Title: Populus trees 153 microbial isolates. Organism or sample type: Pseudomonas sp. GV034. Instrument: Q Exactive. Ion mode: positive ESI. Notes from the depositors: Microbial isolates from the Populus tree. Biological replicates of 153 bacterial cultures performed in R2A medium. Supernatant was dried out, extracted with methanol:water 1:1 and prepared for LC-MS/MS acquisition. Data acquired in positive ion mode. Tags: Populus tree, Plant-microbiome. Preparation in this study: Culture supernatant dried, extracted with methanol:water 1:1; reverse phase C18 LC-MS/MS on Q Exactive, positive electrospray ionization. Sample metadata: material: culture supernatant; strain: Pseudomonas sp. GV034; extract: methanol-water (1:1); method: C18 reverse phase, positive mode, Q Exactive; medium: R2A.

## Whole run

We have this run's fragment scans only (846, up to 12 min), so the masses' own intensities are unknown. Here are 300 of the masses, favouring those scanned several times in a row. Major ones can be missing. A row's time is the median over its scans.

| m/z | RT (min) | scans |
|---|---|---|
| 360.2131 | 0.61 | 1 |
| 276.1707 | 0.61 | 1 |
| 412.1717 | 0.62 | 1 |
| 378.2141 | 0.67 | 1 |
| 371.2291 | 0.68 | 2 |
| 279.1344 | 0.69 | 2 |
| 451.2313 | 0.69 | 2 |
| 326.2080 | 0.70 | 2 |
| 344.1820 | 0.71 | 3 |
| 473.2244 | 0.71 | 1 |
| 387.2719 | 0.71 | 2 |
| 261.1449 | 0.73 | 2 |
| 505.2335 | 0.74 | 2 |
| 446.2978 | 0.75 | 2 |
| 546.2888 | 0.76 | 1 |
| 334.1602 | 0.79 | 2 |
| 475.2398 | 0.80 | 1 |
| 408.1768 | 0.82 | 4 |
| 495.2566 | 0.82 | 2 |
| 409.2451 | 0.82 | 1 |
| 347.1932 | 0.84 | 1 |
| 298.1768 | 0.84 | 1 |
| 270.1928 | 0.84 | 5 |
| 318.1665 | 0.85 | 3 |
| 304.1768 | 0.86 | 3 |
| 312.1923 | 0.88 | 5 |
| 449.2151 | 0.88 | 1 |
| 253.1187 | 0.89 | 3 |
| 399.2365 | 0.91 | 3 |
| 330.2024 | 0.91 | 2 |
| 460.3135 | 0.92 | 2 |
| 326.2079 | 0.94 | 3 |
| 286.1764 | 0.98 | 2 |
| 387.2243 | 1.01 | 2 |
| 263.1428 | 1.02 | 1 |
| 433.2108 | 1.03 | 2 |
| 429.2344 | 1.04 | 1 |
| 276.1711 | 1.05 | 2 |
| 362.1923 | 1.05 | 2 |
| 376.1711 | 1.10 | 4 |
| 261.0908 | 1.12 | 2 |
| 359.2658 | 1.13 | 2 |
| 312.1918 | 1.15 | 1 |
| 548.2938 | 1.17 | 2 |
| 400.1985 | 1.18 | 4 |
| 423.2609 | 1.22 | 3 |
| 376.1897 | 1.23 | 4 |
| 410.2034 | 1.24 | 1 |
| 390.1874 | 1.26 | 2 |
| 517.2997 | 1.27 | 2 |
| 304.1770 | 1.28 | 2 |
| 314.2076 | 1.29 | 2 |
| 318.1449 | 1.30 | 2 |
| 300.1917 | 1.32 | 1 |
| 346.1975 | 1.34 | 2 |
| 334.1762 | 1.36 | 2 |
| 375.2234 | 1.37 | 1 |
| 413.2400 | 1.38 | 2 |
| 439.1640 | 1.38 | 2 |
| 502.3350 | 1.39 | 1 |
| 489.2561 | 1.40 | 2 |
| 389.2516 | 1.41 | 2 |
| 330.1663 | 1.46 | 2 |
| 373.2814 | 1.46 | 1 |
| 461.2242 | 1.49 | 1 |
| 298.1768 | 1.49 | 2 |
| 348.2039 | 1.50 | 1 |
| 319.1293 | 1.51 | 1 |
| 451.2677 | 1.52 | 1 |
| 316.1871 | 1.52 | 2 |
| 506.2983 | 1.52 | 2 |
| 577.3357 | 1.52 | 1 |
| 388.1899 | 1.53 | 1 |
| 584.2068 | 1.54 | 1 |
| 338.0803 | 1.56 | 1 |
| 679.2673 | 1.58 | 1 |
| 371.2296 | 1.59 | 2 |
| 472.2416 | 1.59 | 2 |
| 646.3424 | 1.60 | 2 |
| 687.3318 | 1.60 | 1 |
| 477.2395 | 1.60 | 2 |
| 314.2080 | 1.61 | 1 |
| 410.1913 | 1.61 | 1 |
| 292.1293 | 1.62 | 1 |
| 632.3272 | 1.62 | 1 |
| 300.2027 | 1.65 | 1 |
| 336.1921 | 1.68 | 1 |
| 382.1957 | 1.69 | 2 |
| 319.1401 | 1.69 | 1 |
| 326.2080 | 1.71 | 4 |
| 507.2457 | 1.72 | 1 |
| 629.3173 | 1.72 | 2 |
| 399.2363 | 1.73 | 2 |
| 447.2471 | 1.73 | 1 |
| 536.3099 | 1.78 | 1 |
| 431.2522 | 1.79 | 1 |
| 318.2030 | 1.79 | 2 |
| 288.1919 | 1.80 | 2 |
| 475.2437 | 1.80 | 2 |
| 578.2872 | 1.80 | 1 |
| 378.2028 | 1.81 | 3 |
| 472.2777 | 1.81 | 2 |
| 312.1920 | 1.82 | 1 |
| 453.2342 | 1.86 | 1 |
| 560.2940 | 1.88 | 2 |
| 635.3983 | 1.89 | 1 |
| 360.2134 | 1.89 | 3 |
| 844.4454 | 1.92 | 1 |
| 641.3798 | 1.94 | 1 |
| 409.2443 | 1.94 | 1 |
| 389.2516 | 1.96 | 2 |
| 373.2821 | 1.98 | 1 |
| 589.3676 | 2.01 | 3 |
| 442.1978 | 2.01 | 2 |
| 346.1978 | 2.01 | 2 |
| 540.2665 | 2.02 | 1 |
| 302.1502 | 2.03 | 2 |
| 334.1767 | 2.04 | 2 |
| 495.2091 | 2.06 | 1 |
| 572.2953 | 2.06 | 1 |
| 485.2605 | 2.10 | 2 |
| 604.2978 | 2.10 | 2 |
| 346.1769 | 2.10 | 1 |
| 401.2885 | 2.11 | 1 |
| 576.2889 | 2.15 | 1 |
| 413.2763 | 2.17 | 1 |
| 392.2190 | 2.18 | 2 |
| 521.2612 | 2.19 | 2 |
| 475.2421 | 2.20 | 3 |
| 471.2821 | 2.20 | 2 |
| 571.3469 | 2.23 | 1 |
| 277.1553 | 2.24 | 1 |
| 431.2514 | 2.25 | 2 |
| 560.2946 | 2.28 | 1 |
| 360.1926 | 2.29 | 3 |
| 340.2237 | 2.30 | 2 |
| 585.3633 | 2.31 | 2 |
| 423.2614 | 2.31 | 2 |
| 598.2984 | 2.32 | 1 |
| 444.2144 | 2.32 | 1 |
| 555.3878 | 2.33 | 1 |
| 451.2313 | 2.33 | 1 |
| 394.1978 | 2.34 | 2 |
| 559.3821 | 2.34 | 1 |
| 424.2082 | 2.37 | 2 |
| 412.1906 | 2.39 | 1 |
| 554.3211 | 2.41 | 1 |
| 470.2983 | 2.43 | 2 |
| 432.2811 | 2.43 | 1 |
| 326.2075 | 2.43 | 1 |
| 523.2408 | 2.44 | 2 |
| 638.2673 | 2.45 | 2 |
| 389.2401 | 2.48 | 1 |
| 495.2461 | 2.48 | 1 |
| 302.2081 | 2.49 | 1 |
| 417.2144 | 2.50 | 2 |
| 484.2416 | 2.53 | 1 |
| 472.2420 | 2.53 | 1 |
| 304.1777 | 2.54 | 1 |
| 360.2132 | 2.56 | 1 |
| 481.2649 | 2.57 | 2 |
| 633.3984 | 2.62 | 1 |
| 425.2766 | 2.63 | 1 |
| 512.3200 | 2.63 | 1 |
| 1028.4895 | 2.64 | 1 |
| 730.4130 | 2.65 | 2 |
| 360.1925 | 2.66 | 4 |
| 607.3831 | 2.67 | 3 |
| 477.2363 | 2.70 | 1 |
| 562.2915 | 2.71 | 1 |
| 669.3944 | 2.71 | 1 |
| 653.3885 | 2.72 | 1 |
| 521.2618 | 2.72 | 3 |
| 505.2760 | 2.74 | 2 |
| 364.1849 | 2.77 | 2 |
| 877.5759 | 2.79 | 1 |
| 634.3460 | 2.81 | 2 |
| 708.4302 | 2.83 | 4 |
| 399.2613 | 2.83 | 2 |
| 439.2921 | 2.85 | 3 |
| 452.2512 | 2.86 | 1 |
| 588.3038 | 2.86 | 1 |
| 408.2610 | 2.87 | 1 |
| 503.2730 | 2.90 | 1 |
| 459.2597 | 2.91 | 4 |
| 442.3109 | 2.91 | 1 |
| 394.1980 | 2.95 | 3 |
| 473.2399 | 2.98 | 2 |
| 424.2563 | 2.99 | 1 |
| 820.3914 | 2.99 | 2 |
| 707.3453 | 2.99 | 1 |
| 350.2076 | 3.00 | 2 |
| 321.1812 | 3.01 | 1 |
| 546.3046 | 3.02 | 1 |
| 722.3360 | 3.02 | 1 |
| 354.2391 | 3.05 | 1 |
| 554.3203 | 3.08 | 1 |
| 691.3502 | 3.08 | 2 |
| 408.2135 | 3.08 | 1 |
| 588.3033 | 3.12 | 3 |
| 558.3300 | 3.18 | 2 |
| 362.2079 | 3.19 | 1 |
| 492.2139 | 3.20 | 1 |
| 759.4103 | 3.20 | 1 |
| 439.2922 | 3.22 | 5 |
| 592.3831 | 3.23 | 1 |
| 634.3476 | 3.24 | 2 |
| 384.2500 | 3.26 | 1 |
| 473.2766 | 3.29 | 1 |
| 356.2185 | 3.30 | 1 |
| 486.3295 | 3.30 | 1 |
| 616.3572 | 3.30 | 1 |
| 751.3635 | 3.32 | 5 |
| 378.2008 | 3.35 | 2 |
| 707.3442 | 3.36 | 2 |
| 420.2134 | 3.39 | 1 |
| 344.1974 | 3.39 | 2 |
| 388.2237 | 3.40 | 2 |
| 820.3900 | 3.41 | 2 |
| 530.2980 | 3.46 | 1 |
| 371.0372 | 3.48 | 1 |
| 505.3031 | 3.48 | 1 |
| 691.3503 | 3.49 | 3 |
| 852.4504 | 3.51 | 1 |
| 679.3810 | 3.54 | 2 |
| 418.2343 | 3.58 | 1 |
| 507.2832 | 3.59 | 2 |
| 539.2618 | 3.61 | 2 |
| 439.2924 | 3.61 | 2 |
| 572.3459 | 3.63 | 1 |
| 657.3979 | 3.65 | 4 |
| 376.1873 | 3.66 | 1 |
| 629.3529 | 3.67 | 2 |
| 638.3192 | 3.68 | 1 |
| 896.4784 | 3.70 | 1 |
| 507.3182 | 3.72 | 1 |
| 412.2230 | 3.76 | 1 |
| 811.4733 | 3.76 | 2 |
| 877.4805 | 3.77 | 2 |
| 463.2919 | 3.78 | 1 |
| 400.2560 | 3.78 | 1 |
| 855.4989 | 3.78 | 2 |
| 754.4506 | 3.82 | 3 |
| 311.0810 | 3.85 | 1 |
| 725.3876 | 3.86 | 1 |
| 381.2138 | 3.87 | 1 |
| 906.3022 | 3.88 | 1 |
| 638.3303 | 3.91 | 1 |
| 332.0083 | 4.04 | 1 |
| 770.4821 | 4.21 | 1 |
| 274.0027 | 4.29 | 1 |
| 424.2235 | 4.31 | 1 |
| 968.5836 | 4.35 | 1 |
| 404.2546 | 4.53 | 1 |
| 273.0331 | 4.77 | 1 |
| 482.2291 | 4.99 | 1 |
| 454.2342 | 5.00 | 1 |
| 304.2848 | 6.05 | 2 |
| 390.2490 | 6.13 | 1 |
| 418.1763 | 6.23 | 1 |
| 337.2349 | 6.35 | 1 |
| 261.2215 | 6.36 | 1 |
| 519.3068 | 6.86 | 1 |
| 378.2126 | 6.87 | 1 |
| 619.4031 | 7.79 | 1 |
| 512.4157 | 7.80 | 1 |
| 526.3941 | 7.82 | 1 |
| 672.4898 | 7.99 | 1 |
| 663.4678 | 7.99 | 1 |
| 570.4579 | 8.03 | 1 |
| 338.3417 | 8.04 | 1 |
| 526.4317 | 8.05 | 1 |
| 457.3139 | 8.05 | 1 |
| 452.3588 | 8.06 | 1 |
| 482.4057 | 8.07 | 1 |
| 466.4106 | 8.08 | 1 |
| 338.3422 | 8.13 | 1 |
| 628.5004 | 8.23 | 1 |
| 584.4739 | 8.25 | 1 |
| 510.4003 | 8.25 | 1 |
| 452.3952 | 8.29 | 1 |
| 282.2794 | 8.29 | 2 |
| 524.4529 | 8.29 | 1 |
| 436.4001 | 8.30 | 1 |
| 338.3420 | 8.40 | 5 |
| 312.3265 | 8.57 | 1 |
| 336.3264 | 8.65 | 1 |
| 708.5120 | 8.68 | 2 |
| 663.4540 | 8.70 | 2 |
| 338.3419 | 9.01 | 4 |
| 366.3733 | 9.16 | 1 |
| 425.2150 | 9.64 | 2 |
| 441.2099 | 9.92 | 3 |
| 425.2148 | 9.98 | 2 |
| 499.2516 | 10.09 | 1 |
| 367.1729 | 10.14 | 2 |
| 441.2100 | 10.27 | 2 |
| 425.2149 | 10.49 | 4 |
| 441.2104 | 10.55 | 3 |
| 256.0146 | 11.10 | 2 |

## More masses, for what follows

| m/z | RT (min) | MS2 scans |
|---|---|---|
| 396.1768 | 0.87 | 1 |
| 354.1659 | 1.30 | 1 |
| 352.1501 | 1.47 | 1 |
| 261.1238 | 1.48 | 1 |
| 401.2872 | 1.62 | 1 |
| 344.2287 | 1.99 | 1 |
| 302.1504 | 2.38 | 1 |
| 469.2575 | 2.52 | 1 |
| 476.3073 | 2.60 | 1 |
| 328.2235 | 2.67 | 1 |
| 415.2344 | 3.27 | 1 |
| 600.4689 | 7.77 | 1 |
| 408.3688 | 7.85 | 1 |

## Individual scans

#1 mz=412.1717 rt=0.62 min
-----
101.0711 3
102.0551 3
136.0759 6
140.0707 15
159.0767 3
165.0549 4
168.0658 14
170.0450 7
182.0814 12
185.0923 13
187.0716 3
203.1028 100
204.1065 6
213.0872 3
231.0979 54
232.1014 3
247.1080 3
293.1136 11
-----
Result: [M+H]+ of C18H25N3O8; a weak lead is Thr-Glu-Tyr, CC(O)C(N)C(=O)NC(CCC(=O)O)C(=O)NC(Cc1ccc(O)cc1)C(=O)O or something close to it. (p = 0.52).
Structure candidates for C18H25N3O8 [M+H]+, most likely first: Thr-Glu-Tyr, CC(O)C(N)C(=O)NC(CCC(=O)O)C(=O)NC(Cc1ccc(O)cc1)C(=O)O (25%); other (75%)

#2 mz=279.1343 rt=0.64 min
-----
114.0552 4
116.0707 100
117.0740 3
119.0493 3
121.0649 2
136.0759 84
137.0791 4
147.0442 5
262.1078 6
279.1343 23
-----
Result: Neutral formula C14H18N2O4 ([M+H]+); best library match tyrosyl-proline, SMILES NC(Cc1ccc(O)cc1)C(=O)N1CCCC1C(=O)O. (Carboxylic acids and derivatives)

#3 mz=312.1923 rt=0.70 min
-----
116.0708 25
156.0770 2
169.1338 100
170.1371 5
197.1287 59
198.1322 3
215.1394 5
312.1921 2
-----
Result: [M+H]+ of C15H25N3O4; a weak lead is Pro-Val-Pro, CC(C)C(NC(=O)C1CCCN1)C(=O)N1CCCC1C(=O)O or something close to it. (p = 0.52). Likely class: Carboxylic acids and derivatives.
Structure candidates for C15H25N3O4 [M+H]+, most likely first: Pro-Val-Pro, CC(C)C(NC(=O)C1CCCN1)C(=O)N1CCCC1C(=O)O (42%); Val-pro-pro, CC(C)C(N)C(=O)N1CCCC1C(=O)N1CCCC1C(=O)O (11%); other (47%)

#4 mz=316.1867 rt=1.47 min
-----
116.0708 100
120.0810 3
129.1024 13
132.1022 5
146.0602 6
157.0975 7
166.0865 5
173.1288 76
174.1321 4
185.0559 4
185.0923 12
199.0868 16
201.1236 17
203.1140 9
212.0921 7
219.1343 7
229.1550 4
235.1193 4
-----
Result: [M+H]+ of C14H25N3O5; a weak lead is Leu-Ser-Pro, CC(C)CC(N)C(=O)NC(CO)C(=O)N1CCCC1C(=O)O or something close to it. (p = 0.51) Likely class: Carboxylic acids and derivatives.

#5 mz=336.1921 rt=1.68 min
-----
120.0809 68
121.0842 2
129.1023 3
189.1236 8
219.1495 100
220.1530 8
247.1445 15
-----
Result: [M+H]+ of C17H25N3O4; a weak lead is Phe-Val-Ala, CC(NC(=O)C(NC(=O)C(N)Cc1ccccc1)C(C)C)C(=O)O or something close to it. (p = 0.51).
Structure candidates for C17H25N3O4 [M+H]+, most likely first: Phe-Val-Ala, CC(NC(=O)C(NC(=O)C(N)Cc1ccccc1)C(C)C)C(=O)O (35%); other (65%)

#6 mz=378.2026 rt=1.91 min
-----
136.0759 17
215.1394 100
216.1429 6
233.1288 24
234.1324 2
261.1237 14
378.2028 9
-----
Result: Likely Tyr-Pro-Val, CC(C)C(NC(=O)C1CCCN1C(=O)C(N)Cc1ccc(O)cc1)C(=O)O or a close isomer (C19H27N3O5, [M+H]+). (p = 0.74) Likely class: Carboxylic acids and derivatives.

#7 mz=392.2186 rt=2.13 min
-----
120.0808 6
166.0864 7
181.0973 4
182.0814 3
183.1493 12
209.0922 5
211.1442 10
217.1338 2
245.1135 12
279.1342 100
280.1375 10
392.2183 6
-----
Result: Assigned ions: 279.1342 C14H19N2O4+, 245.1135 C10H17N2O5+, 183.1493 C10H19N2O+. [M+H]+ of C20H29N3O5; a weak lead is Ile-Pro-Tyr, CCC(C)C(N)C(=O)N1CCCC1C(=O)NC(Cc1ccc(O)cc1)C(=O)O or something close to it. (p = 0.52). Likely class: Carboxylic acids and derivatives.
Structure candidates for C20H29N3O5 [M+H]+, most likely first: Ile-Pro-Tyr, CCC(C)C(N)C(=O)N1CCCC1C(=O)NC(Cc1ccc(O)cc1)C(=O)O (16%); Leu-Pro-Tyr, CC(C)CC(N)C(=O)N1CCCC1C(=O)NC(Cc1ccc(O)cc1)C(=O)O (11%); other (73%)

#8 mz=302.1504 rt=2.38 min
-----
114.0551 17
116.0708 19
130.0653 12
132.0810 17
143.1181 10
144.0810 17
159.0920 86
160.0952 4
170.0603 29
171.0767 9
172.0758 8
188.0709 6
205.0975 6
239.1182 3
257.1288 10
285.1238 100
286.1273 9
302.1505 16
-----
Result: [M+H]+ of C16H19N3O3. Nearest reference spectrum trp-pro, NC(Cc1c[nH]c2ccccc12)C(=O)N1CCCC1C(=O)O; the fit is partial, so an isomer is as likely.

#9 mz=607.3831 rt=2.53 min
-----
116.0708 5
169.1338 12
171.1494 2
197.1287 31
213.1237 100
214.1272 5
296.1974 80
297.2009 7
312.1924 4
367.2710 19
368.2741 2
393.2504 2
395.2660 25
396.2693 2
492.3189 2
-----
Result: [M+H]+ of C30H50N6O7; a weak lead is CC(C)C(NC(=O)C1CCCN1)C(=O)NC(C(=O)NC(C(=O)N1CCCC1C(=O)N1CCCC1C(=O)O)C(C)C)C(C)C or something close to it. (p = 0.65) Likely class: Polypeptides.

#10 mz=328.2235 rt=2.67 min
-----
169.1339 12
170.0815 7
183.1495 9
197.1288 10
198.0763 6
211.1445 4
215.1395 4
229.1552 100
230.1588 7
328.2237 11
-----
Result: [M+H]+ of C16H29N3O4; a weak lead is Diprotin B, CC(C)CC(NC(=O)C1CCCN1C(=O)C(N)C(C)C)C(=O)O or something close to it. (p = 0.53). Likely class: Carboxylic acids and derivatives.
Structure candidates for C16H29N3O4 [M+H]+, most likely first: Diprotin B, CC(C)CC(NC(=O)C1CCCN1C(=O)C(N)C(C)C)C(=O)O (31%); CCC(C)C(NC(=O)C1CCCN1C(=O)C(N)C(C)C)C(=O)O (31%); other (38%)

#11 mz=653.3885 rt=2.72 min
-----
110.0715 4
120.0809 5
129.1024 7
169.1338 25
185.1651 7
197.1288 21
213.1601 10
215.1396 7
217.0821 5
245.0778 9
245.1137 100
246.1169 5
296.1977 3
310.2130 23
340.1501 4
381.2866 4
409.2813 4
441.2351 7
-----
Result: [M+H]+ of C31H52N6O9; a weak lead is CC(C)CC(NC(=O)C(N)C(C)C)C(=O)N1CCCC1C(=O)NC(C(=O)N1CCCC1C(=O)NC(CCC(=O)O)C(=O)O)C(C)C or something close to it. (p = 0.55)

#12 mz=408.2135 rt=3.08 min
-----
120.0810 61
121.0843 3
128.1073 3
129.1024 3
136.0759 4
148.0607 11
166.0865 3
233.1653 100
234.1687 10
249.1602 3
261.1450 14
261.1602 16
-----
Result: Peaks explained: 261.1602 C15H21N2O2+, 261.1450 C11H21N2O5+, 233.1653 C14H21N2O+. [M+H]+ of C20H29N3O6; a weak lead is Phe-Leu-Glu, CC(C)CC(NC(=O)C(N)Cc1ccccc1)C(=O)NC(CCC(=O)O)C(=O)O or something close to it. (p = 0.53). Likely class: Polypeptides.
Structure candidates for C20H29N3O6 [M+H]+, most likely first: Phe-Leu-Glu, CC(C)CC(NC(=O)C(N)Cc1ccccc1)C(=O)NC(CCC(=O)O)C(=O)O (15%); Phe-Ile-Glu, CCC(C)C(NC(=O)C(N)Cc1ccccc1)C(=O)NC(CCC(=O)O)C(=O)O (11%); Ile-Phe-Glu, CCC(C)C(N)C(=O)NC(Cc1ccccc1)C(=O)NC(CCC(=O)O)C(=O)O (3%); other (71%)

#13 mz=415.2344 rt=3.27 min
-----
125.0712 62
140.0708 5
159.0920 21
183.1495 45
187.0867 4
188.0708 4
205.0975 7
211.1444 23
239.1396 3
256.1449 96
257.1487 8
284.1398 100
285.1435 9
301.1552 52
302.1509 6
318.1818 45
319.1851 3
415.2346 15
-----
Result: [M+H]+ of C22H30N4O4; a weak lead is CCC(C)C(NC(=O)C(Cc1c[nH]c2ccccc12)NC(=O)C1CCCN1)C(=O)O or something close to it. (p = 0.51)

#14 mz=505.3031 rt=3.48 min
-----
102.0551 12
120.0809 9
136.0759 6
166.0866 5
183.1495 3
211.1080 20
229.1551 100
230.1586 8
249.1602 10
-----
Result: [M+H]+ of C26H40N4O6; a weak lead is CCC(C)C(NC(=O)C1CCCN1C(=O)C(NC(=O)C(N)Cc1ccc(O)cc1)C(C)CC)C(=O)O or something close to it. (p = 0.52)

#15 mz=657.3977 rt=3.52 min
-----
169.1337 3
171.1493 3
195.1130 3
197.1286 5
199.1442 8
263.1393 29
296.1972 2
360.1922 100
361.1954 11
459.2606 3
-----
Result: Likely CC(C)C(N)C(=O)NC(C(=O)NC(C(=O)N1CCCC1C(=O)N1CCCC1C(=O)NC(Cc1ccccc1)C(=O)O)C(C)C)C(C)C or a close isomer (C34H52N6O7, [M+H]+). (p = 0.72) Likely class: Polypeptides.

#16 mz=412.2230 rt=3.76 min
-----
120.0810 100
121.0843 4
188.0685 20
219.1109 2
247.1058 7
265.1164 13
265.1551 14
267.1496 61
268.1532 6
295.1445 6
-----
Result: Likely Phe-Phe-Val, CC(C)C(NC(=O)C(Cc1ccccc1)NC(=O)C(N)Cc1ccccc1)C(=O)O or a close isomer (C23H29N3O4, [M+H]+). (p = 0.73) Likely class: Carboxylic acids and derivatives.

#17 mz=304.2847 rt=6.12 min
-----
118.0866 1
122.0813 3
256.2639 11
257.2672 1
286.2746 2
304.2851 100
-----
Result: [M+H]+ of C17H37NO3; a weak lead is N,N-bis(2-hydroxyethyl)tridecan-1-amine oxide, CCCCCCCCCCCCC[N+]([O-])(CCO)CCO or something close to it. (p = 0.69) Likely class: Organonitrogen compounds.

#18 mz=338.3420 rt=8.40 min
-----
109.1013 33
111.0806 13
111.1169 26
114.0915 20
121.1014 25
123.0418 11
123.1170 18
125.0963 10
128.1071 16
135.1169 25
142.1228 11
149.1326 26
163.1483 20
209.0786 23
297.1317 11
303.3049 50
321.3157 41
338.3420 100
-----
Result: Tentative: FA 22:1 amide (C22H43NO, [M+H]+). Belongs to fatty acid amide.

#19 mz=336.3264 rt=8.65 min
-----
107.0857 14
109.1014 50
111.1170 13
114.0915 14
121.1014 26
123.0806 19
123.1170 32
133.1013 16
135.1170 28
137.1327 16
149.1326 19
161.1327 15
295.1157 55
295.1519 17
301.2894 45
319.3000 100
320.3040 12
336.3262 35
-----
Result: Fragment formulas: 319.3000 C22H39O+, 301.2894 C22H37+, 109.1014 C8H13+. Probably FA 22:2 amide, C22H41NO, as [M+H]+. (p = 0.83)

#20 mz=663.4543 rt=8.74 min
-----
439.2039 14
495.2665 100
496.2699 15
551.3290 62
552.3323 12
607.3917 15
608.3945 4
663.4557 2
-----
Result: Peaks explained: 607.3917 C38H56O4P+, 551.3290 C34H48O4P+, 495.2665 C30H40O4P+, 439.2039 C26H32O4P+. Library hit: Tris(2,4-di-tert-butylphenyl)phosphate; C42H63O4P; [M+H]+; CC(C)(C)c1ccc(OP(=O)(Oc2ccc(C(C)(C)C)cc2C(C)(C)C)Oc2ccc(C(C)(C)C)cc2C(C)(C)C)c(C(C)(C)C)c1.

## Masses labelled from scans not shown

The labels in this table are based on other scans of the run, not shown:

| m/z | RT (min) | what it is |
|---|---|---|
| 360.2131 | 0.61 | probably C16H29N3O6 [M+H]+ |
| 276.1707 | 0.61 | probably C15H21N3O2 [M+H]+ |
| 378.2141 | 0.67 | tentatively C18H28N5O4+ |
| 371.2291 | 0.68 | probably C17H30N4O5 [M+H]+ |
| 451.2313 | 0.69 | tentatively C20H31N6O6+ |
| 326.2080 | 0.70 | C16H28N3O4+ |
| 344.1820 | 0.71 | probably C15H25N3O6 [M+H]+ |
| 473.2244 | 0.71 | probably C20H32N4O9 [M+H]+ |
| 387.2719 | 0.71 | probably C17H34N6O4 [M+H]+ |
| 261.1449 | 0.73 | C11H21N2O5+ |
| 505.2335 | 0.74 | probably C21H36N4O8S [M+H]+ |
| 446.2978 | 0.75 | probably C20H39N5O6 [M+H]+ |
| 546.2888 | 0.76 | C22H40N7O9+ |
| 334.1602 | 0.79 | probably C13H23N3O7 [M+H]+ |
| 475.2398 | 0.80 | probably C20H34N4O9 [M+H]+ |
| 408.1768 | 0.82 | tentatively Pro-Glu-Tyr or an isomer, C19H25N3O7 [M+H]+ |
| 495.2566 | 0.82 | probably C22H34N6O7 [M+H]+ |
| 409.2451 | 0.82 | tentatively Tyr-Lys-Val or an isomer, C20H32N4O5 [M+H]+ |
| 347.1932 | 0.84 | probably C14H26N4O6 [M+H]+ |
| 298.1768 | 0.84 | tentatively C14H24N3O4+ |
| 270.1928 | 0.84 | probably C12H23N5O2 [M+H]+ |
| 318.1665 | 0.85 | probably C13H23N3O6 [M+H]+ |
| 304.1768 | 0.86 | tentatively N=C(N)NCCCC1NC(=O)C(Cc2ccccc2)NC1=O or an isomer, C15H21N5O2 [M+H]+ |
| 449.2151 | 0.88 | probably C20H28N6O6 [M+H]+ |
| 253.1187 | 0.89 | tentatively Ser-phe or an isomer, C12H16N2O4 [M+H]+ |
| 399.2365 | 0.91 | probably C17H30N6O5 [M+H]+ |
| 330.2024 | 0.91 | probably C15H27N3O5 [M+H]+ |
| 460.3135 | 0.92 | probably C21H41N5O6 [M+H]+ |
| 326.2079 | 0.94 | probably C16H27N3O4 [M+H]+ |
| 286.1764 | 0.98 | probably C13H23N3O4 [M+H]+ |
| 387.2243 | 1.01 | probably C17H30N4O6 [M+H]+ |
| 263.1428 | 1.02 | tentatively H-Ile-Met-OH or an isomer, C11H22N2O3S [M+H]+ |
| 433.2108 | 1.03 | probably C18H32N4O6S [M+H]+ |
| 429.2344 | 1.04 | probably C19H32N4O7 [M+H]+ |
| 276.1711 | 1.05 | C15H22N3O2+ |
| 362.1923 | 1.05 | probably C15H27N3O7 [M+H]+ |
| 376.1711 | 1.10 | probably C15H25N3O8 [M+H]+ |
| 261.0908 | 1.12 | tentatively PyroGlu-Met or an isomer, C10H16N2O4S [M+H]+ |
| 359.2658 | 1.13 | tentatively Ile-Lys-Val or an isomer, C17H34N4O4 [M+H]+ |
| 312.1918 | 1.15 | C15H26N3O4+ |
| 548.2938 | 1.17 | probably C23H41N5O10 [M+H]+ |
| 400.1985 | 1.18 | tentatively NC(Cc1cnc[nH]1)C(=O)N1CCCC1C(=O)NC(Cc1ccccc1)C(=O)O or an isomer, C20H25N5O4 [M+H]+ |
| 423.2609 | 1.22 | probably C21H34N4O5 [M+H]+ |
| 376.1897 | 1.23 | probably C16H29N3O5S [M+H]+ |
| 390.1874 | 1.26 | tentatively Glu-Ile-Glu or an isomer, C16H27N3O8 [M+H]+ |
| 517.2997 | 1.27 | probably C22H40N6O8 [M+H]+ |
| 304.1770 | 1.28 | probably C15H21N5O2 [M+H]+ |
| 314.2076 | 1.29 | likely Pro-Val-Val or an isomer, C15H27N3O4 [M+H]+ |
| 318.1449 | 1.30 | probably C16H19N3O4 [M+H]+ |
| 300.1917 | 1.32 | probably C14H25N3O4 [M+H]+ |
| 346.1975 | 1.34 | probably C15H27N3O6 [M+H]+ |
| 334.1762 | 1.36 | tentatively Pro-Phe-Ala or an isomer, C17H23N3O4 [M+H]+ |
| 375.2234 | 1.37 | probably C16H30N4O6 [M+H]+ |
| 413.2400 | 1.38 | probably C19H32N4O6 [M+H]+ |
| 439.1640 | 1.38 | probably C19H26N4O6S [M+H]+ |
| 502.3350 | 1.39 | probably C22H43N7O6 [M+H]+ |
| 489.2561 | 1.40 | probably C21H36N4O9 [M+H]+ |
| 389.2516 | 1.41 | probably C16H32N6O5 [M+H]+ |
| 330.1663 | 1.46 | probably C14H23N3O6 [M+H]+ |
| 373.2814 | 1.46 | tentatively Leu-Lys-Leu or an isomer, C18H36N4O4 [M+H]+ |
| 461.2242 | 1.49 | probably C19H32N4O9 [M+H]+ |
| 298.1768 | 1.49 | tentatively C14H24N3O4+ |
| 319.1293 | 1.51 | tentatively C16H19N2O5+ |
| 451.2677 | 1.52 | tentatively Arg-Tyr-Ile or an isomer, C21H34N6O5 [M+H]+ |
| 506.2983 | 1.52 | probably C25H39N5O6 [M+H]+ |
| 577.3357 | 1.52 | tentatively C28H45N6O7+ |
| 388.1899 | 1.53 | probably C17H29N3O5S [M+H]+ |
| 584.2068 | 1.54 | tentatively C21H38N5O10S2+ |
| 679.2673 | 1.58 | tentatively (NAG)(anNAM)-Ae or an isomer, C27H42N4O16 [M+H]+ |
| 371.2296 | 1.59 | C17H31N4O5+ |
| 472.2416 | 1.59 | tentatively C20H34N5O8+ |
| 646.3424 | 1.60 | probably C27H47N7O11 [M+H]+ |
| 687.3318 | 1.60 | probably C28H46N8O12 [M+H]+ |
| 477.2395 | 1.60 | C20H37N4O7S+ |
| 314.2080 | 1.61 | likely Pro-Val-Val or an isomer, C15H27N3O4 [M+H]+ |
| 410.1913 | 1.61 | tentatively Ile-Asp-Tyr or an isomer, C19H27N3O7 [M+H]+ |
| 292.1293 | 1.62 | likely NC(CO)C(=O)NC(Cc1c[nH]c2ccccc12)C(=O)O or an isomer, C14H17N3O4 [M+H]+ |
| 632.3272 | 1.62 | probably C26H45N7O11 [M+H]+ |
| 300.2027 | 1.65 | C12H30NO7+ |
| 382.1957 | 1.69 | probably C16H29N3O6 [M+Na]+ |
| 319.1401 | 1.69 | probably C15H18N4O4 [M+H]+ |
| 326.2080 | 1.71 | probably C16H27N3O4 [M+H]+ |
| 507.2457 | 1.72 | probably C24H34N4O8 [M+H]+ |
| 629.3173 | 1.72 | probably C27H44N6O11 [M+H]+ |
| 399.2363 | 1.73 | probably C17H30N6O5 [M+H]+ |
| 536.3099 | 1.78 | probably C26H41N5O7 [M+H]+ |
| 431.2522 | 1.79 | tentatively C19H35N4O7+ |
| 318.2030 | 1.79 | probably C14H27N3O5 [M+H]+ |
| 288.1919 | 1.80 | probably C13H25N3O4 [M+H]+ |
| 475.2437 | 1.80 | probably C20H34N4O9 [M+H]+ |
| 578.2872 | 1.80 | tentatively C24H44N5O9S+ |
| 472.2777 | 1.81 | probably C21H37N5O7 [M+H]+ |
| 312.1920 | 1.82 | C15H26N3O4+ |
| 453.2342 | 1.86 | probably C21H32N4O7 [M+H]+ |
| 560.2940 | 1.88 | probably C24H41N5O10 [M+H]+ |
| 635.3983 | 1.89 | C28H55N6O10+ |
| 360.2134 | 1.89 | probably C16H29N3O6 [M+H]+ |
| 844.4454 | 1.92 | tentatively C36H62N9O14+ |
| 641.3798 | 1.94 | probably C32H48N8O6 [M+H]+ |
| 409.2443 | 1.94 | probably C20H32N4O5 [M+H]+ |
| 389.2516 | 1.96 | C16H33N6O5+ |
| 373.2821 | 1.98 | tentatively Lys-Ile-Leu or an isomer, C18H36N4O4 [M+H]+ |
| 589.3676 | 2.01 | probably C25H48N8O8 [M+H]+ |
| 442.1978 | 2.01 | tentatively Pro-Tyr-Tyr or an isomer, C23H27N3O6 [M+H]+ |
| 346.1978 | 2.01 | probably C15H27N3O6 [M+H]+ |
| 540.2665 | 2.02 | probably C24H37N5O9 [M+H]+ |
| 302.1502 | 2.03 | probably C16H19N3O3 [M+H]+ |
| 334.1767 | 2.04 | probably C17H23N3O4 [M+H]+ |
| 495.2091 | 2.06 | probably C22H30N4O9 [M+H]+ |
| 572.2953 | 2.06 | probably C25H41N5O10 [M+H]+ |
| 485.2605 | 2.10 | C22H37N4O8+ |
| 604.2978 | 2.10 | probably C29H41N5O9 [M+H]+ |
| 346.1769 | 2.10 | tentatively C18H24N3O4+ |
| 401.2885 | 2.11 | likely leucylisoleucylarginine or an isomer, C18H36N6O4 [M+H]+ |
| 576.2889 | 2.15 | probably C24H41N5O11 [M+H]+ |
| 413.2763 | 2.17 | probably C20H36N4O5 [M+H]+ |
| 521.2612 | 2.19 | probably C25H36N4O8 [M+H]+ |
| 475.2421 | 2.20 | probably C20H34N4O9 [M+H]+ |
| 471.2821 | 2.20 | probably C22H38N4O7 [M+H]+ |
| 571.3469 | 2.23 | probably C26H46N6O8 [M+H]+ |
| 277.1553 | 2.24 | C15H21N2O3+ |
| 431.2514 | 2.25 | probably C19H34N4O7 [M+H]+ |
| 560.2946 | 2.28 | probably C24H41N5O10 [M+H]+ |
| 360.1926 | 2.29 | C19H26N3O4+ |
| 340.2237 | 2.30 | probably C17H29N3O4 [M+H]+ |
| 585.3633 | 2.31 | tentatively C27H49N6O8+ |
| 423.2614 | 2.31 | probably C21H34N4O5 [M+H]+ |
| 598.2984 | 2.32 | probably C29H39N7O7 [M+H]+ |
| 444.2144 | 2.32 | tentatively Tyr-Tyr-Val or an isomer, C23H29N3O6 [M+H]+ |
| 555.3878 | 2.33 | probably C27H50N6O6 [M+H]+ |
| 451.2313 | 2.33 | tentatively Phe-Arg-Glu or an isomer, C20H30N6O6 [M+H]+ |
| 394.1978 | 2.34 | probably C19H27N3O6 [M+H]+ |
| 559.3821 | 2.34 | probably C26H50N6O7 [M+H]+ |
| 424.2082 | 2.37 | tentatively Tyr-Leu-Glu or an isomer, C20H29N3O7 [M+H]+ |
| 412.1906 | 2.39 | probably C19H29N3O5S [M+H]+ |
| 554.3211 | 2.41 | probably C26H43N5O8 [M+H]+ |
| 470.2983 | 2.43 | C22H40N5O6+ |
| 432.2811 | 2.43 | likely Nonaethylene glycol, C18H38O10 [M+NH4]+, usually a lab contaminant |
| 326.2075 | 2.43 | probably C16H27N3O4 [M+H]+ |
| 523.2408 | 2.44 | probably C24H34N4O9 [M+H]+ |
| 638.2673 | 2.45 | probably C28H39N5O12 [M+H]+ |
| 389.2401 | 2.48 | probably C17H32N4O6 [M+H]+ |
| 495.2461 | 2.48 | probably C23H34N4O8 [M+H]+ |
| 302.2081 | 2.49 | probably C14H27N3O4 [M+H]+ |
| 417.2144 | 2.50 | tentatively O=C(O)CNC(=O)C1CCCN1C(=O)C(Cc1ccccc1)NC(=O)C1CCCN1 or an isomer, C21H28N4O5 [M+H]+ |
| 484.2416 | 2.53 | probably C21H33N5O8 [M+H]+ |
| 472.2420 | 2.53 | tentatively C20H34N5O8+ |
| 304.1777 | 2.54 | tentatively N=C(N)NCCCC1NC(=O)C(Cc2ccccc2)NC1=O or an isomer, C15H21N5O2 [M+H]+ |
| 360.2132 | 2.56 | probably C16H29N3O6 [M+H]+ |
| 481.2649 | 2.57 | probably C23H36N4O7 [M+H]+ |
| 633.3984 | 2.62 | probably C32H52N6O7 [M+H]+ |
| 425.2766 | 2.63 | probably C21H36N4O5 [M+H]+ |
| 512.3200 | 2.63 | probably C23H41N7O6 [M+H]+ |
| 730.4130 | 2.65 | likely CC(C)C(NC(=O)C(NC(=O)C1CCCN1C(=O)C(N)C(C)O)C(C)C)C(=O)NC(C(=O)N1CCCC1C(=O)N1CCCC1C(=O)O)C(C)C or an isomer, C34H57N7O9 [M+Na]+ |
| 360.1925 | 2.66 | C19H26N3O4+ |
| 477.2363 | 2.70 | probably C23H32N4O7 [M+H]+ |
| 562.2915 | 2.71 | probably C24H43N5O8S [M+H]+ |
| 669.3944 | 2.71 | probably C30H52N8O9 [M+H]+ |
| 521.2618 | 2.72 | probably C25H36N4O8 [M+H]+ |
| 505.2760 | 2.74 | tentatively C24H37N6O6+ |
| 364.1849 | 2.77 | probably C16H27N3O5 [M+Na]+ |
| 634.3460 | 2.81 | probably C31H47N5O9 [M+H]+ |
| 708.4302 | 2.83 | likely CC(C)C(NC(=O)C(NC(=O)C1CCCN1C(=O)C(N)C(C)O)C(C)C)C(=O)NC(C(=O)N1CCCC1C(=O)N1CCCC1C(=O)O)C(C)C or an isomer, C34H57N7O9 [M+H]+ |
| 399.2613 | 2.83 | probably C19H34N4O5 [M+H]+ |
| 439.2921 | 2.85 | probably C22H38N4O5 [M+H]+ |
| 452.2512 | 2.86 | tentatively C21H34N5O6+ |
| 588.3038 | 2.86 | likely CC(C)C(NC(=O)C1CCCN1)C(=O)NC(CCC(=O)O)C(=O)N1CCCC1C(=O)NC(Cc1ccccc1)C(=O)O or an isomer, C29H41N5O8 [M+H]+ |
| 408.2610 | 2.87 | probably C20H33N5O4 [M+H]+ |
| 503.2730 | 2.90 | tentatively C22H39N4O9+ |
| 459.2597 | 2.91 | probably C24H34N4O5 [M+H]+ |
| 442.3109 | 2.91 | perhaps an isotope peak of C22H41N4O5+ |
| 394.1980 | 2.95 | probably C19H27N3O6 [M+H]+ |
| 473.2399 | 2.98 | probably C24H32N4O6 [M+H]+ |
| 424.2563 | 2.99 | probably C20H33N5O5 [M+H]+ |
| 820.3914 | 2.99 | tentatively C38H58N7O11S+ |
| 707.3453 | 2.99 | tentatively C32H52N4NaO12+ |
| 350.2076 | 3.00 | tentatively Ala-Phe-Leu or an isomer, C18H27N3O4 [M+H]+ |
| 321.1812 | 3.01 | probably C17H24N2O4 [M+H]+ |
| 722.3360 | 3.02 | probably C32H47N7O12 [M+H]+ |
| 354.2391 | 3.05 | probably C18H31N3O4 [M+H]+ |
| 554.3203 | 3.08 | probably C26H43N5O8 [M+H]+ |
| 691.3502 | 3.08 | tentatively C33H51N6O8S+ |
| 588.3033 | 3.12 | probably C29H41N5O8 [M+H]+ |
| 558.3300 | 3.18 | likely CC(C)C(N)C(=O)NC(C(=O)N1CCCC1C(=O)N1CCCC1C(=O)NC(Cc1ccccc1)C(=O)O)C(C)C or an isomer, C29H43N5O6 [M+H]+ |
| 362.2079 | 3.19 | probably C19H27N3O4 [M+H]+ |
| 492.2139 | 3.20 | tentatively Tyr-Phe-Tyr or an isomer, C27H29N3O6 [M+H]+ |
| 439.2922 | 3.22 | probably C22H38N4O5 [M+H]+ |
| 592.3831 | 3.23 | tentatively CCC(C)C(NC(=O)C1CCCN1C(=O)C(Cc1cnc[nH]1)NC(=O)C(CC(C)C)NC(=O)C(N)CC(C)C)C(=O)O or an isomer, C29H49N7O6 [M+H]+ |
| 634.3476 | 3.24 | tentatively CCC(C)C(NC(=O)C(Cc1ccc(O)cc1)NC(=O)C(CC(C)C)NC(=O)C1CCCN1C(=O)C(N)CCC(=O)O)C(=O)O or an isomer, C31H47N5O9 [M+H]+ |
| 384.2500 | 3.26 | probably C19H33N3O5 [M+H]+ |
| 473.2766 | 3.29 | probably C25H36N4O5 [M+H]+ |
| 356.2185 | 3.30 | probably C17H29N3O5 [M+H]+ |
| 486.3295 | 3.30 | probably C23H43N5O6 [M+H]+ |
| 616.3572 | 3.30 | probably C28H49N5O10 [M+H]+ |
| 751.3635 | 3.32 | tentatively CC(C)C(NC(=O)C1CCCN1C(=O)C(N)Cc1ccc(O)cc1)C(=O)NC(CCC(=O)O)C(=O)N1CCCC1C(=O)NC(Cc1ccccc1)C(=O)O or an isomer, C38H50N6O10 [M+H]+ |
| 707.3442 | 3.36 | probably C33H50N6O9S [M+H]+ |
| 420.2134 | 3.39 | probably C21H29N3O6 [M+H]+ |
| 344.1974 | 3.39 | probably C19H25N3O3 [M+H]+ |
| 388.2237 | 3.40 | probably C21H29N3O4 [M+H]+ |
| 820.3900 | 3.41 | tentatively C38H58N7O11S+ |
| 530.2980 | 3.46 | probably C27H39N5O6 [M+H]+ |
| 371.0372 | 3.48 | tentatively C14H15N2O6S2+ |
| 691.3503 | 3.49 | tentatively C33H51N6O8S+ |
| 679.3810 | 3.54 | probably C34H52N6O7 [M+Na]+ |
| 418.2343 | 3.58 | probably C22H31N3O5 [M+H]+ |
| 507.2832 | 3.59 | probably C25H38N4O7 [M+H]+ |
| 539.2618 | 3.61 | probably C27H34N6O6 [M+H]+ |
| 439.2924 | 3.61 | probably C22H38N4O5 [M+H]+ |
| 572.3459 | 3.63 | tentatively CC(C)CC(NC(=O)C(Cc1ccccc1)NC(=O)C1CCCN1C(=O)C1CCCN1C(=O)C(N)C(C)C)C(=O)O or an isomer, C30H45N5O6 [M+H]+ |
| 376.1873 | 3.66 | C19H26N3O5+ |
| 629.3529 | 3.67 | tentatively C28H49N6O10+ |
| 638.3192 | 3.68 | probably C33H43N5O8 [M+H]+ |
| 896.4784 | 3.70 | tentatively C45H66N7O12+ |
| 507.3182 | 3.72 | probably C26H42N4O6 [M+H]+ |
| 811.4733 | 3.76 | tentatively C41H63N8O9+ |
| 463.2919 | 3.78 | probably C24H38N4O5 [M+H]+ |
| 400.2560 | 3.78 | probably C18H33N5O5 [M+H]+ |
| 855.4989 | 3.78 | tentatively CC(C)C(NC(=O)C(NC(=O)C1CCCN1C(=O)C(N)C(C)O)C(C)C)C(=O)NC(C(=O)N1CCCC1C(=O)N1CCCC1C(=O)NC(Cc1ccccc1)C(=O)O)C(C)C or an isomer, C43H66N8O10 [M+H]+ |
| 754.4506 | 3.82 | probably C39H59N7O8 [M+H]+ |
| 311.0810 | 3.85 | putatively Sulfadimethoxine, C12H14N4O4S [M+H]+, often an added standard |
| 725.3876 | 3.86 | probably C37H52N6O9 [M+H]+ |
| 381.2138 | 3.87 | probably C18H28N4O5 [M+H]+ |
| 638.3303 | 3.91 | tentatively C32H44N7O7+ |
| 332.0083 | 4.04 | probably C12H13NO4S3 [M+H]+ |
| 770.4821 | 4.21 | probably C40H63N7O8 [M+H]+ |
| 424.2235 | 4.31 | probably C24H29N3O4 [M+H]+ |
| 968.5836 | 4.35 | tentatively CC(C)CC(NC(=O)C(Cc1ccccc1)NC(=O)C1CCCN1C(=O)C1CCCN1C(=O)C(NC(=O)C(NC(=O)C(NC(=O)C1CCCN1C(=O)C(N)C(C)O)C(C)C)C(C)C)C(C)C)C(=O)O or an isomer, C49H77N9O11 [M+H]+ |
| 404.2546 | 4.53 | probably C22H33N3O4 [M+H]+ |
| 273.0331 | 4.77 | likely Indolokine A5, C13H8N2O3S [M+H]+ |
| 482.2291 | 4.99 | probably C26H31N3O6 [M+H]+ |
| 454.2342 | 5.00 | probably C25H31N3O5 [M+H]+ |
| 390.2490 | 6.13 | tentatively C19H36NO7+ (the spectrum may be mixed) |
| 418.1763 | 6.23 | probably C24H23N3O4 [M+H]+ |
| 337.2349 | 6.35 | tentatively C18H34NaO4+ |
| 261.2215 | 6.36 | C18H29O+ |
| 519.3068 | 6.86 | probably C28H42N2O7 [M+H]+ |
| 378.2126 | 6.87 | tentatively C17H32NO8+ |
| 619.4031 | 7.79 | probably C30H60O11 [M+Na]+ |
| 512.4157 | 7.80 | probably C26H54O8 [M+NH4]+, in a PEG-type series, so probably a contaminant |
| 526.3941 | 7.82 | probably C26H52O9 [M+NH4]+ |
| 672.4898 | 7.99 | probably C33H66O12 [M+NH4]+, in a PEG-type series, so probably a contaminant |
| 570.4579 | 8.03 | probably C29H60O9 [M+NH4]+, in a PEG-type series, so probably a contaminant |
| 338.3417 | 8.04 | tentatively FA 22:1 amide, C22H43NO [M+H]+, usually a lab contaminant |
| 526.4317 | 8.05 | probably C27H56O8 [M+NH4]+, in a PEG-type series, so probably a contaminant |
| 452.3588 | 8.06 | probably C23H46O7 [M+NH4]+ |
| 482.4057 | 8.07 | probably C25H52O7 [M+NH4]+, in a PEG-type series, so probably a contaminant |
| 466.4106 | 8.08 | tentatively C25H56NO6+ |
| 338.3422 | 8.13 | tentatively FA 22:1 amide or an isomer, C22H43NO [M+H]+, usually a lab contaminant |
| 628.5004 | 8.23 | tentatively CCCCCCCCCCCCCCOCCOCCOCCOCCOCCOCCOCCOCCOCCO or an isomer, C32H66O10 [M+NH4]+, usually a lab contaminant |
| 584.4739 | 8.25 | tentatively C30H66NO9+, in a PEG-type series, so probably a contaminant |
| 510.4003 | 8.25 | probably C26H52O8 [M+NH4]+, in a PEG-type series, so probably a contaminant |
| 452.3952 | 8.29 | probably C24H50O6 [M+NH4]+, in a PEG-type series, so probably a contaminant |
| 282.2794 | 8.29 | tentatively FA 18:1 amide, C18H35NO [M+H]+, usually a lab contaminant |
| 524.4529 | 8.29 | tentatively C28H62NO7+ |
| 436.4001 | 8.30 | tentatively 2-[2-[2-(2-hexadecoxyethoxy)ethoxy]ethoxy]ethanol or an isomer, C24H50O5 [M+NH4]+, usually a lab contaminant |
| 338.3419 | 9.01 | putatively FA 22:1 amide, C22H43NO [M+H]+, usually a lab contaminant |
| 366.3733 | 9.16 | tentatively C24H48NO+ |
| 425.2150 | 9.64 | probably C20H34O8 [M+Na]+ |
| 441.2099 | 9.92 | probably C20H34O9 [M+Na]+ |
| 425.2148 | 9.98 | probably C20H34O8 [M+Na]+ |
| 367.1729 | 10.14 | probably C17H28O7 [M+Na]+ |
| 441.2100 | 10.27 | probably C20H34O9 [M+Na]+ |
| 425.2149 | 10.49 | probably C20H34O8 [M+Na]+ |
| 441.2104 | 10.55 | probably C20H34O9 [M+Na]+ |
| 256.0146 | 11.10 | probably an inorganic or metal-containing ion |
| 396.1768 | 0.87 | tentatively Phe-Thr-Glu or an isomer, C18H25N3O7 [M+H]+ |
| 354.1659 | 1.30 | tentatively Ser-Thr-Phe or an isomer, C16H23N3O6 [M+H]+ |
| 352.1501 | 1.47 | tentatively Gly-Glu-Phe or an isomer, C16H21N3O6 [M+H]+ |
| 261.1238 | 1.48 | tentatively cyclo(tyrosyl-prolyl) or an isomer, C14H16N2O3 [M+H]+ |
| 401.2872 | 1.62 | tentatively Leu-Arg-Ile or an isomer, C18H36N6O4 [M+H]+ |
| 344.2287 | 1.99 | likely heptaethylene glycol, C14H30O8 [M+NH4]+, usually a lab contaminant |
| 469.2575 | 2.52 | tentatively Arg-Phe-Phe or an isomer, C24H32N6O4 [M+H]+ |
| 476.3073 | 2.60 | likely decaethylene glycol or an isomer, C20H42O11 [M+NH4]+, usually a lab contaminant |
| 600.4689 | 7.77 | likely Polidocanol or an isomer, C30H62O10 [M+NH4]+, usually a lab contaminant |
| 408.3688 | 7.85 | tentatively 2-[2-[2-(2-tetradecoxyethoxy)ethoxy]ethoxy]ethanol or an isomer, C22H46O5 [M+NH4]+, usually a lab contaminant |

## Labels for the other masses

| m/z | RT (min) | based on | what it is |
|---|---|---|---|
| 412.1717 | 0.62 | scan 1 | tentatively Thr-Glu-Tyr or an isomer, C18H25N3O8 [M+H]+ |
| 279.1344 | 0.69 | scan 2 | putatively tyrosyl-proline, C14H18N2O4 [M+H]+ |
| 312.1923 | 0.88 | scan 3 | tentatively Pro-Val-Pro or an isomer, C15H25N3O4 [M+H]+ |
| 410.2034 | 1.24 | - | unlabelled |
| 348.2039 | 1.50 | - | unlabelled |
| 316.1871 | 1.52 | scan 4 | tentatively Leu-Ser-Pro or an isomer, C14H25N3O5 [M+H]+ |
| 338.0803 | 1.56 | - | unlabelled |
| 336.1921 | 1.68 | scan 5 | tentatively Phe-Val-Ala or an isomer, C17H25N3O4 [M+H]+ |
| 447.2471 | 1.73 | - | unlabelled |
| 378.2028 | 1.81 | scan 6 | likely Tyr-Pro-Val or an isomer, C19H27N3O5 [M+H]+ |
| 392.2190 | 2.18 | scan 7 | tentatively Ile-Pro-Tyr or an isomer, C20H29N3O5 [M+H]+ |
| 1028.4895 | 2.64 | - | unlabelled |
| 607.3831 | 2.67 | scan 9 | tentatively CC(C)C(NC(=O)C1CCCN1)C(=O)NC(C(=O)NC(C(=O)N1CCCC1C(=O)N1CCCC1C(=O)O)C(C)C)C(C)C or an isomer, C30H50N6O7 [M+H]+ |
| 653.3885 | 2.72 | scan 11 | tentatively CC(C)CC(NC(=O)C(N)C(C)C)C(=O)N1CCCC1C(=O)NC(C(=O)N1CCCC1C(=O)NC(CCC(=O)O)C(=O)O)C(C)C or an isomer, C31H52N6O9 [M+H]+ |
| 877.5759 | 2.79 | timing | probably [2M+H]+ of the molecule that gives 439.2921 (C22H38N4O5) |
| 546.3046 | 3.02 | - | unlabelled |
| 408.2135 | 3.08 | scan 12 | tentatively Phe-Leu-Glu or an isomer, C20H29N3O6 [M+H]+ |
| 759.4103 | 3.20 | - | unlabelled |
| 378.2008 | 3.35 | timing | probably [M+Na]+ of the molecule that gives 356.2185 (C17H29N3O5) |
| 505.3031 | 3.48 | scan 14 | tentatively CCC(C)C(NC(=O)C1CCCN1C(=O)C(NC(=O)C(N)Cc1ccc(O)cc1)C(C)CC)C(=O)O or an isomer, C26H40N4O6 [M+H]+ |
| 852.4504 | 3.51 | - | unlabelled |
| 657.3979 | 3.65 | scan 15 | likely CC(C)C(N)C(=O)NC(C(=O)NC(C(=O)N1CCCC1C(=O)N1CCCC1C(=O)NC(Cc1ccccc1)C(=O)O)C(C)C)C(C)C or an isomer, C34H52N6O7 [M+H]+ |
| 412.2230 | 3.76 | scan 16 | likely Phe-Phe-Val or an isomer, C23H29N3O4 [M+H]+ |
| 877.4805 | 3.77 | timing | probably [M+Na]+ of the molecule that gives 855.4989 (C43H66N8O10) |
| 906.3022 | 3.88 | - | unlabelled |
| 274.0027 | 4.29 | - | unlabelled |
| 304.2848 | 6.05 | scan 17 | tentatively N,N-bis(2-hydroxyethyl)tridecan-1-amine oxide or an isomer, C17H37NO3 [M+H]+, usually a lab contaminant |
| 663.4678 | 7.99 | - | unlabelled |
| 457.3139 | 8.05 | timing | probably [M+Na]+ of the molecule that gives 452.3588 (C23H46O7) |
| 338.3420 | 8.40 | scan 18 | tentatively FA 22:1 amide or an isomer, C22H43NO [M+H]+, usually a lab contaminant |
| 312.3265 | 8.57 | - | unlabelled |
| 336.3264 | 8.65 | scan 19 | likely FA 22:2 amide, C22H41NO [M+H]+, usually a lab contaminant |
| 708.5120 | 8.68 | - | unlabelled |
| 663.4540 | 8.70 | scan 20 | putatively Tris(2,4-di-tert-butylphenyl)phosphate, C42H63O4P [M+H]+, usually a lab contaminant |
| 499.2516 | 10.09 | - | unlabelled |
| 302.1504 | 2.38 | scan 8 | tentatively trp-pro or an isomer, C16H19N3O3 [M+H]+ |
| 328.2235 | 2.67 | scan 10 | tentatively Diprotin B or an isomer, C16H29N3O4 [M+H]+ |
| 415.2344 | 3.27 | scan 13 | tentatively CCC(C)C(NC(=O)C(Cc1c[nH]c2ccccc12)NC(=O)C1CCCN1)C(=O)O or an isomer, C22H30N4O4 [M+H]+ |

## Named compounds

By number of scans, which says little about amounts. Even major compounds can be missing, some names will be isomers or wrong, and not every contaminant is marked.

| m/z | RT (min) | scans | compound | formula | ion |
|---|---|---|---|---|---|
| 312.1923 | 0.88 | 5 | tentatively Pro-Val-Pro or an isomer | C15H25N3O4 | [M+H]+ |
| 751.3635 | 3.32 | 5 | tentatively CC(C)C(NC(=O)C1CCCN1C(=O)C(N)Cc1ccc(O)cc1)C(=O)NC(CCC(=O)O)C(=O)N1CCCC1C(=O)NC(Cc1ccccc1)C(=O)O or an isomer | C38H50N6O10 | [M+H]+ |
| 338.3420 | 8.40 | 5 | tentatively FA 22:1 amide or an isomer, usually a lab contaminant | C22H43NO | [M+H]+ |
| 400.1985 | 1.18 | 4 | tentatively NC(Cc1cnc[nH]1)C(=O)N1CCCC1C(=O)NC(Cc1ccccc1)C(=O)O or an isomer | C20H25N5O4 | [M+H]+ |
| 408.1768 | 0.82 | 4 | tentatively Pro-Glu-Tyr or an isomer | C19H25N3O7 | [M+H]+ |
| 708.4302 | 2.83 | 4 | likely CC(C)C(NC(=O)C(NC(=O)C1CCCN1C(=O)C(N)C(C)O)C(C)C)C(=O)NC(C(=O)N1CCCC1C(=O)N1CCCC1C(=O)O)C(C)C or an isomer | C34H57N7O9 | [M+H]+ |
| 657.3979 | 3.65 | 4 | likely CC(C)C(N)C(=O)NC(C(=O)NC(C(=O)N1CCCC1C(=O)N1CCCC1C(=O)NC(Cc1ccccc1)C(=O)O)C(C)C)C(C)C or an isomer | C34H52N6O7 | [M+H]+ |
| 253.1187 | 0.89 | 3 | tentatively Ser-phe or an isomer | C12H16N2O4 | [M+H]+ |
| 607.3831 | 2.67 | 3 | tentatively CC(C)C(NC(=O)C1CCCN1)C(=O)NC(C(=O)NC(C(=O)N1CCCC1C(=O)N1CCCC1C(=O)O)C(C)C)C(C)C or an isomer | C30H50N6O7 | [M+H]+ |
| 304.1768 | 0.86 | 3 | tentatively N=C(N)NCCCC1NC(=O)C(Cc2ccccc2)NC1=O or an isomer | C15H21N5O2 | [M+H]+ |
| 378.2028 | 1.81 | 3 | likely Tyr-Pro-Val or an isomer | C19H27N3O5 | [M+H]+ |
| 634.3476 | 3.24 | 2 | tentatively CCC(C)C(NC(=O)C(Cc1ccc(O)cc1)NC(=O)C(CC(C)C)NC(=O)C1CCCN1C(=O)C(N)CCC(=O)O)C(=O)O or an isomer | C31H47N5O9 | [M+H]+ |
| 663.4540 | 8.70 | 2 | putatively Tris(2,4-di-tert-butylphenyl)phosphate, usually a lab contaminant | C42H63O4P | [M+H]+ |
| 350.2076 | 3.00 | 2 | tentatively Ala-Phe-Leu or an isomer | C18H27N3O4 | [M+H]+ |
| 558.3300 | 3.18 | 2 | likely CC(C)C(N)C(=O)NC(C(=O)N1CCCC1C(=O)N1CCCC1C(=O)NC(Cc1ccccc1)C(=O)O)C(C)C or an isomer | C29H43N5O6 | [M+H]+ |
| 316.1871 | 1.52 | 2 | tentatively Leu-Ser-Pro or an isomer | C14H25N3O5 | [M+H]+ |
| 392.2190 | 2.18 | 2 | tentatively Ile-Pro-Tyr or an isomer | C20H29N3O5 | [M+H]+ |
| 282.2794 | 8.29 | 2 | tentatively FA 18:1 amide, usually a lab contaminant | C18H35NO | [M+H]+ |
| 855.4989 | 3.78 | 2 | tentatively CC(C)C(NC(=O)C(NC(=O)C1CCCN1C(=O)C(N)C(C)O)C(C)C)C(=O)NC(C(=O)N1CCCC1C(=O)N1CCCC1C(=O)NC(Cc1ccccc1)C(=O)O)C(C)C or an isomer | C43H66N8O10 | [M+H]+ |
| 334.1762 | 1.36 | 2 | tentatively Pro-Phe-Ala or an isomer | C17H23N3O4 | [M+H]+ |
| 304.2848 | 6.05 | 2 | tentatively N,N-bis(2-hydroxyethyl)tridecan-1-amine oxide or an isomer, usually a lab contaminant | C17H37NO3 | [M+H]+ |
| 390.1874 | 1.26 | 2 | tentatively Glu-Ile-Glu or an isomer | C16H27N3O8 | [M+H]+ |
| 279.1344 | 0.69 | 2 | putatively tyrosyl-proline | C14H18N2O4 | [M+H]+ |
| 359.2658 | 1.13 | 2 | tentatively Ile-Lys-Val or an isomer | C17H34N4O4 | [M+H]+ |
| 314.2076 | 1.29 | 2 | likely Pro-Val-Val or an isomer | C15H27N3O4 | [M+H]+ |
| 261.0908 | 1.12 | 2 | tentatively PyroGlu-Met or an isomer | C10H16N2O4S | [M+H]+ |
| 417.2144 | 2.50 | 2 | tentatively O=C(O)CNC(=O)C1CCCN1C(=O)C(Cc1ccccc1)NC(=O)C1CCCN1 or an isomer | C21H28N4O5 | [M+H]+ |
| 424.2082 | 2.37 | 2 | tentatively Tyr-Leu-Glu or an isomer | C20H29N3O7 | [M+H]+ |
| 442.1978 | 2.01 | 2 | tentatively Pro-Tyr-Tyr or an isomer | C23H27N3O6 | [M+H]+ |
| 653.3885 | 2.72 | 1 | tentatively CC(C)CC(NC(=O)C(N)C(C)C)C(=O)N1CCCC1C(=O)NC(C(=O)N1CCCC1C(=O)NC(CCC(=O)O)C(=O)O)C(C)C or an isomer | C31H52N6O9 | [M+H]+ |
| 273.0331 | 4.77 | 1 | likely Indolokine A5 | C13H8N2O3S | [M+H]+ |
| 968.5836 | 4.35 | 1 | tentatively CC(C)CC(NC(=O)C(Cc1ccccc1)NC(=O)C1CCCN1C(=O)C1CCCN1C(=O)C(NC(=O)C(NC(=O)C(NC(=O)C1CCCN1C(=O)C(N)C(C)O)C(C)C)C(C)C)C(C)C)C(=O)O or an isomer | C49H77N9O11 | [M+H]+ |
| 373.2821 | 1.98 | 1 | tentatively Lys-Ile-Leu or an isomer | C18H36N4O4 | [M+H]+ |
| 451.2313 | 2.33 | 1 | tentatively Phe-Arg-Glu or an isomer | C20H30N6O6 | [M+H]+ |
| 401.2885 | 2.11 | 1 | likely leucylisoleucylarginine or an isomer | C18H36N6O4 | [M+H]+ |
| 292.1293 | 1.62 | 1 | likely NC(CO)C(=O)NC(Cc1c[nH]c2ccccc12)C(=O)O or an isomer | C14H17N3O4 | [M+H]+ |
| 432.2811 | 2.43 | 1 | likely Nonaethylene glycol, usually a lab contaminant | C18H38O10 | [M+NH4]+ |
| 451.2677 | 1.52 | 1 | tentatively Arg-Tyr-Ile or an isomer | C21H34N6O5 | [M+H]+ |
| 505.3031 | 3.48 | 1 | tentatively CCC(C)C(NC(=O)C1CCCN1C(=O)C(NC(=O)C(N)Cc1ccc(O)cc1)C(C)CC)C(=O)O or an isomer | C26H40N4O6 | [M+H]+ |
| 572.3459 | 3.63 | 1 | tentatively CC(C)CC(NC(=O)C(Cc1ccccc1)NC(=O)C1CCCN1C(=O)C1CCCN1C(=O)C(N)C(C)C)C(=O)O or an isomer | C30H45N5O6 | [M+H]+ |
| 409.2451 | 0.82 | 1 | tentatively Tyr-Lys-Val or an isomer | C20H32N4O5 | [M+H]+ |
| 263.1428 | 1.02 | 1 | tentatively H-Ile-Met-OH or an isomer | C11H22N2O3S | [M+H]+ |
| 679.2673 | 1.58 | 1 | tentatively (NAG)(anNAM)-Ae or an isomer | C27H42N4O16 | [M+H]+ |
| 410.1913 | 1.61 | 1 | tentatively Ile-Asp-Tyr or an isomer | C19H27N3O7 | [M+H]+ |
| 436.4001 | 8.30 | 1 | tentatively 2-[2-[2-(2-hexadecoxyethoxy)ethoxy]ethoxy]ethanol or an isomer, usually a lab contaminant | C24H50O5 | [M+NH4]+ |
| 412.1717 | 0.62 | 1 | tentatively Thr-Glu-Tyr or an isomer | C18H25N3O8 | [M+H]+ |
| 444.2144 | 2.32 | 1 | tentatively Tyr-Tyr-Val or an isomer | C23H29N3O6 | [M+H]+ |
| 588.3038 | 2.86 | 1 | likely CC(C)C(NC(=O)C1CCCN1)C(=O)NC(CCC(=O)O)C(=O)N1CCCC1C(=O)NC(Cc1ccccc1)C(=O)O or an isomer | C29H41N5O8 | [M+H]+ |
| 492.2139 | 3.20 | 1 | tentatively Tyr-Phe-Tyr or an isomer | C27H29N3O6 | [M+H]+ |
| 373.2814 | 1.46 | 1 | tentatively Leu-Lys-Leu or an isomer | C18H36N4O4 | [M+H]+ |
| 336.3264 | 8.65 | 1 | likely FA 22:2 amide, usually a lab contaminant | C22H41NO | [M+H]+ |
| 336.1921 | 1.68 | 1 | tentatively Phe-Val-Ala or an isomer | C17H25N3O4 | [M+H]+ |
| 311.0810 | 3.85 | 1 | putatively Sulfadimethoxine, often an added standard | C12H14N4O4S | [M+H]+ |
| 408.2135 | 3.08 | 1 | tentatively Phe-Leu-Glu or an isomer | C20H29N3O6 | [M+H]+ |
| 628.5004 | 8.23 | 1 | tentatively CCCCCCCCCCCCCCOCCOCCOCCOCCOCCOCCOCCOCCOCCO or an isomer, usually a lab contaminant | C32H66O10 | [M+NH4]+ |
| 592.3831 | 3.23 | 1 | tentatively CCC(C)C(NC(=O)C1CCCN1C(=O)C(Cc1cnc[nH]1)NC(=O)C(CC(C)C)NC(=O)C(N)CC(C)C)C(=O)O or an isomer | C29H49N7O6 | [M+H]+ |
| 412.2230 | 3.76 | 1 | likely Phe-Phe-Val or an isomer | C23H29N3O4 | [M+H]+ |
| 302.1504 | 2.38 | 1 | tentatively trp-pro or an isomer | C16H19N3O3 | [M+H]+ |
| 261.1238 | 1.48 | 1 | tentatively cyclo(tyrosyl-prolyl) or an isomer | C14H16N2O3 | [M+H]+ |
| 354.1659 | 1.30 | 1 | tentatively Ser-Thr-Phe or an isomer | C16H23N3O6 | [M+H]+ |
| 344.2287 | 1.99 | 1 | likely heptaethylene glycol, usually a lab contaminant | C14H30O8 | [M+NH4]+ |
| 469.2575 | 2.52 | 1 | tentatively Arg-Phe-Phe or an isomer | C24H32N6O4 | [M+H]+ |
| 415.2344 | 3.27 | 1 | tentatively CCC(C)C(NC(=O)C(Cc1c[nH]c2ccccc12)NC(=O)C1CCCN1)C(=O)O or an isomer | C22H30N4O4 | [M+H]+ |
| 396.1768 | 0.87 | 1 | tentatively Phe-Thr-Glu or an isomer | C18H25N3O7 | [M+H]+ |
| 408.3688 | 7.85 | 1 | tentatively 2-[2-[2-(2-tetradecoxyethoxy)ethoxy]ethoxy]ethanol or an isomer, usually a lab contaminant | C22H46O5 | [M+NH4]+ |
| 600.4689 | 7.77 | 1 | likely Polidocanol or an isomer, usually a lab contaminant | C30H62O10 | [M+NH4]+ |
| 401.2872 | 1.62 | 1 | tentatively Leu-Arg-Ile or an isomer | C18H36N6O4 | [M+H]+ |
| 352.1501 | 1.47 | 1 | tentatively Gly-Glu-Phe or an isomer | C16H21N3O6 | [M+H]+ |
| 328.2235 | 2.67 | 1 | tentatively Diprotin B or an isomer | C16H29N3O4 | [M+H]+ |
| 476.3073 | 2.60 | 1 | likely decaethylene glycol or an isomer, usually a lab contaminant | C20H42O11 | [M+NH4]+ |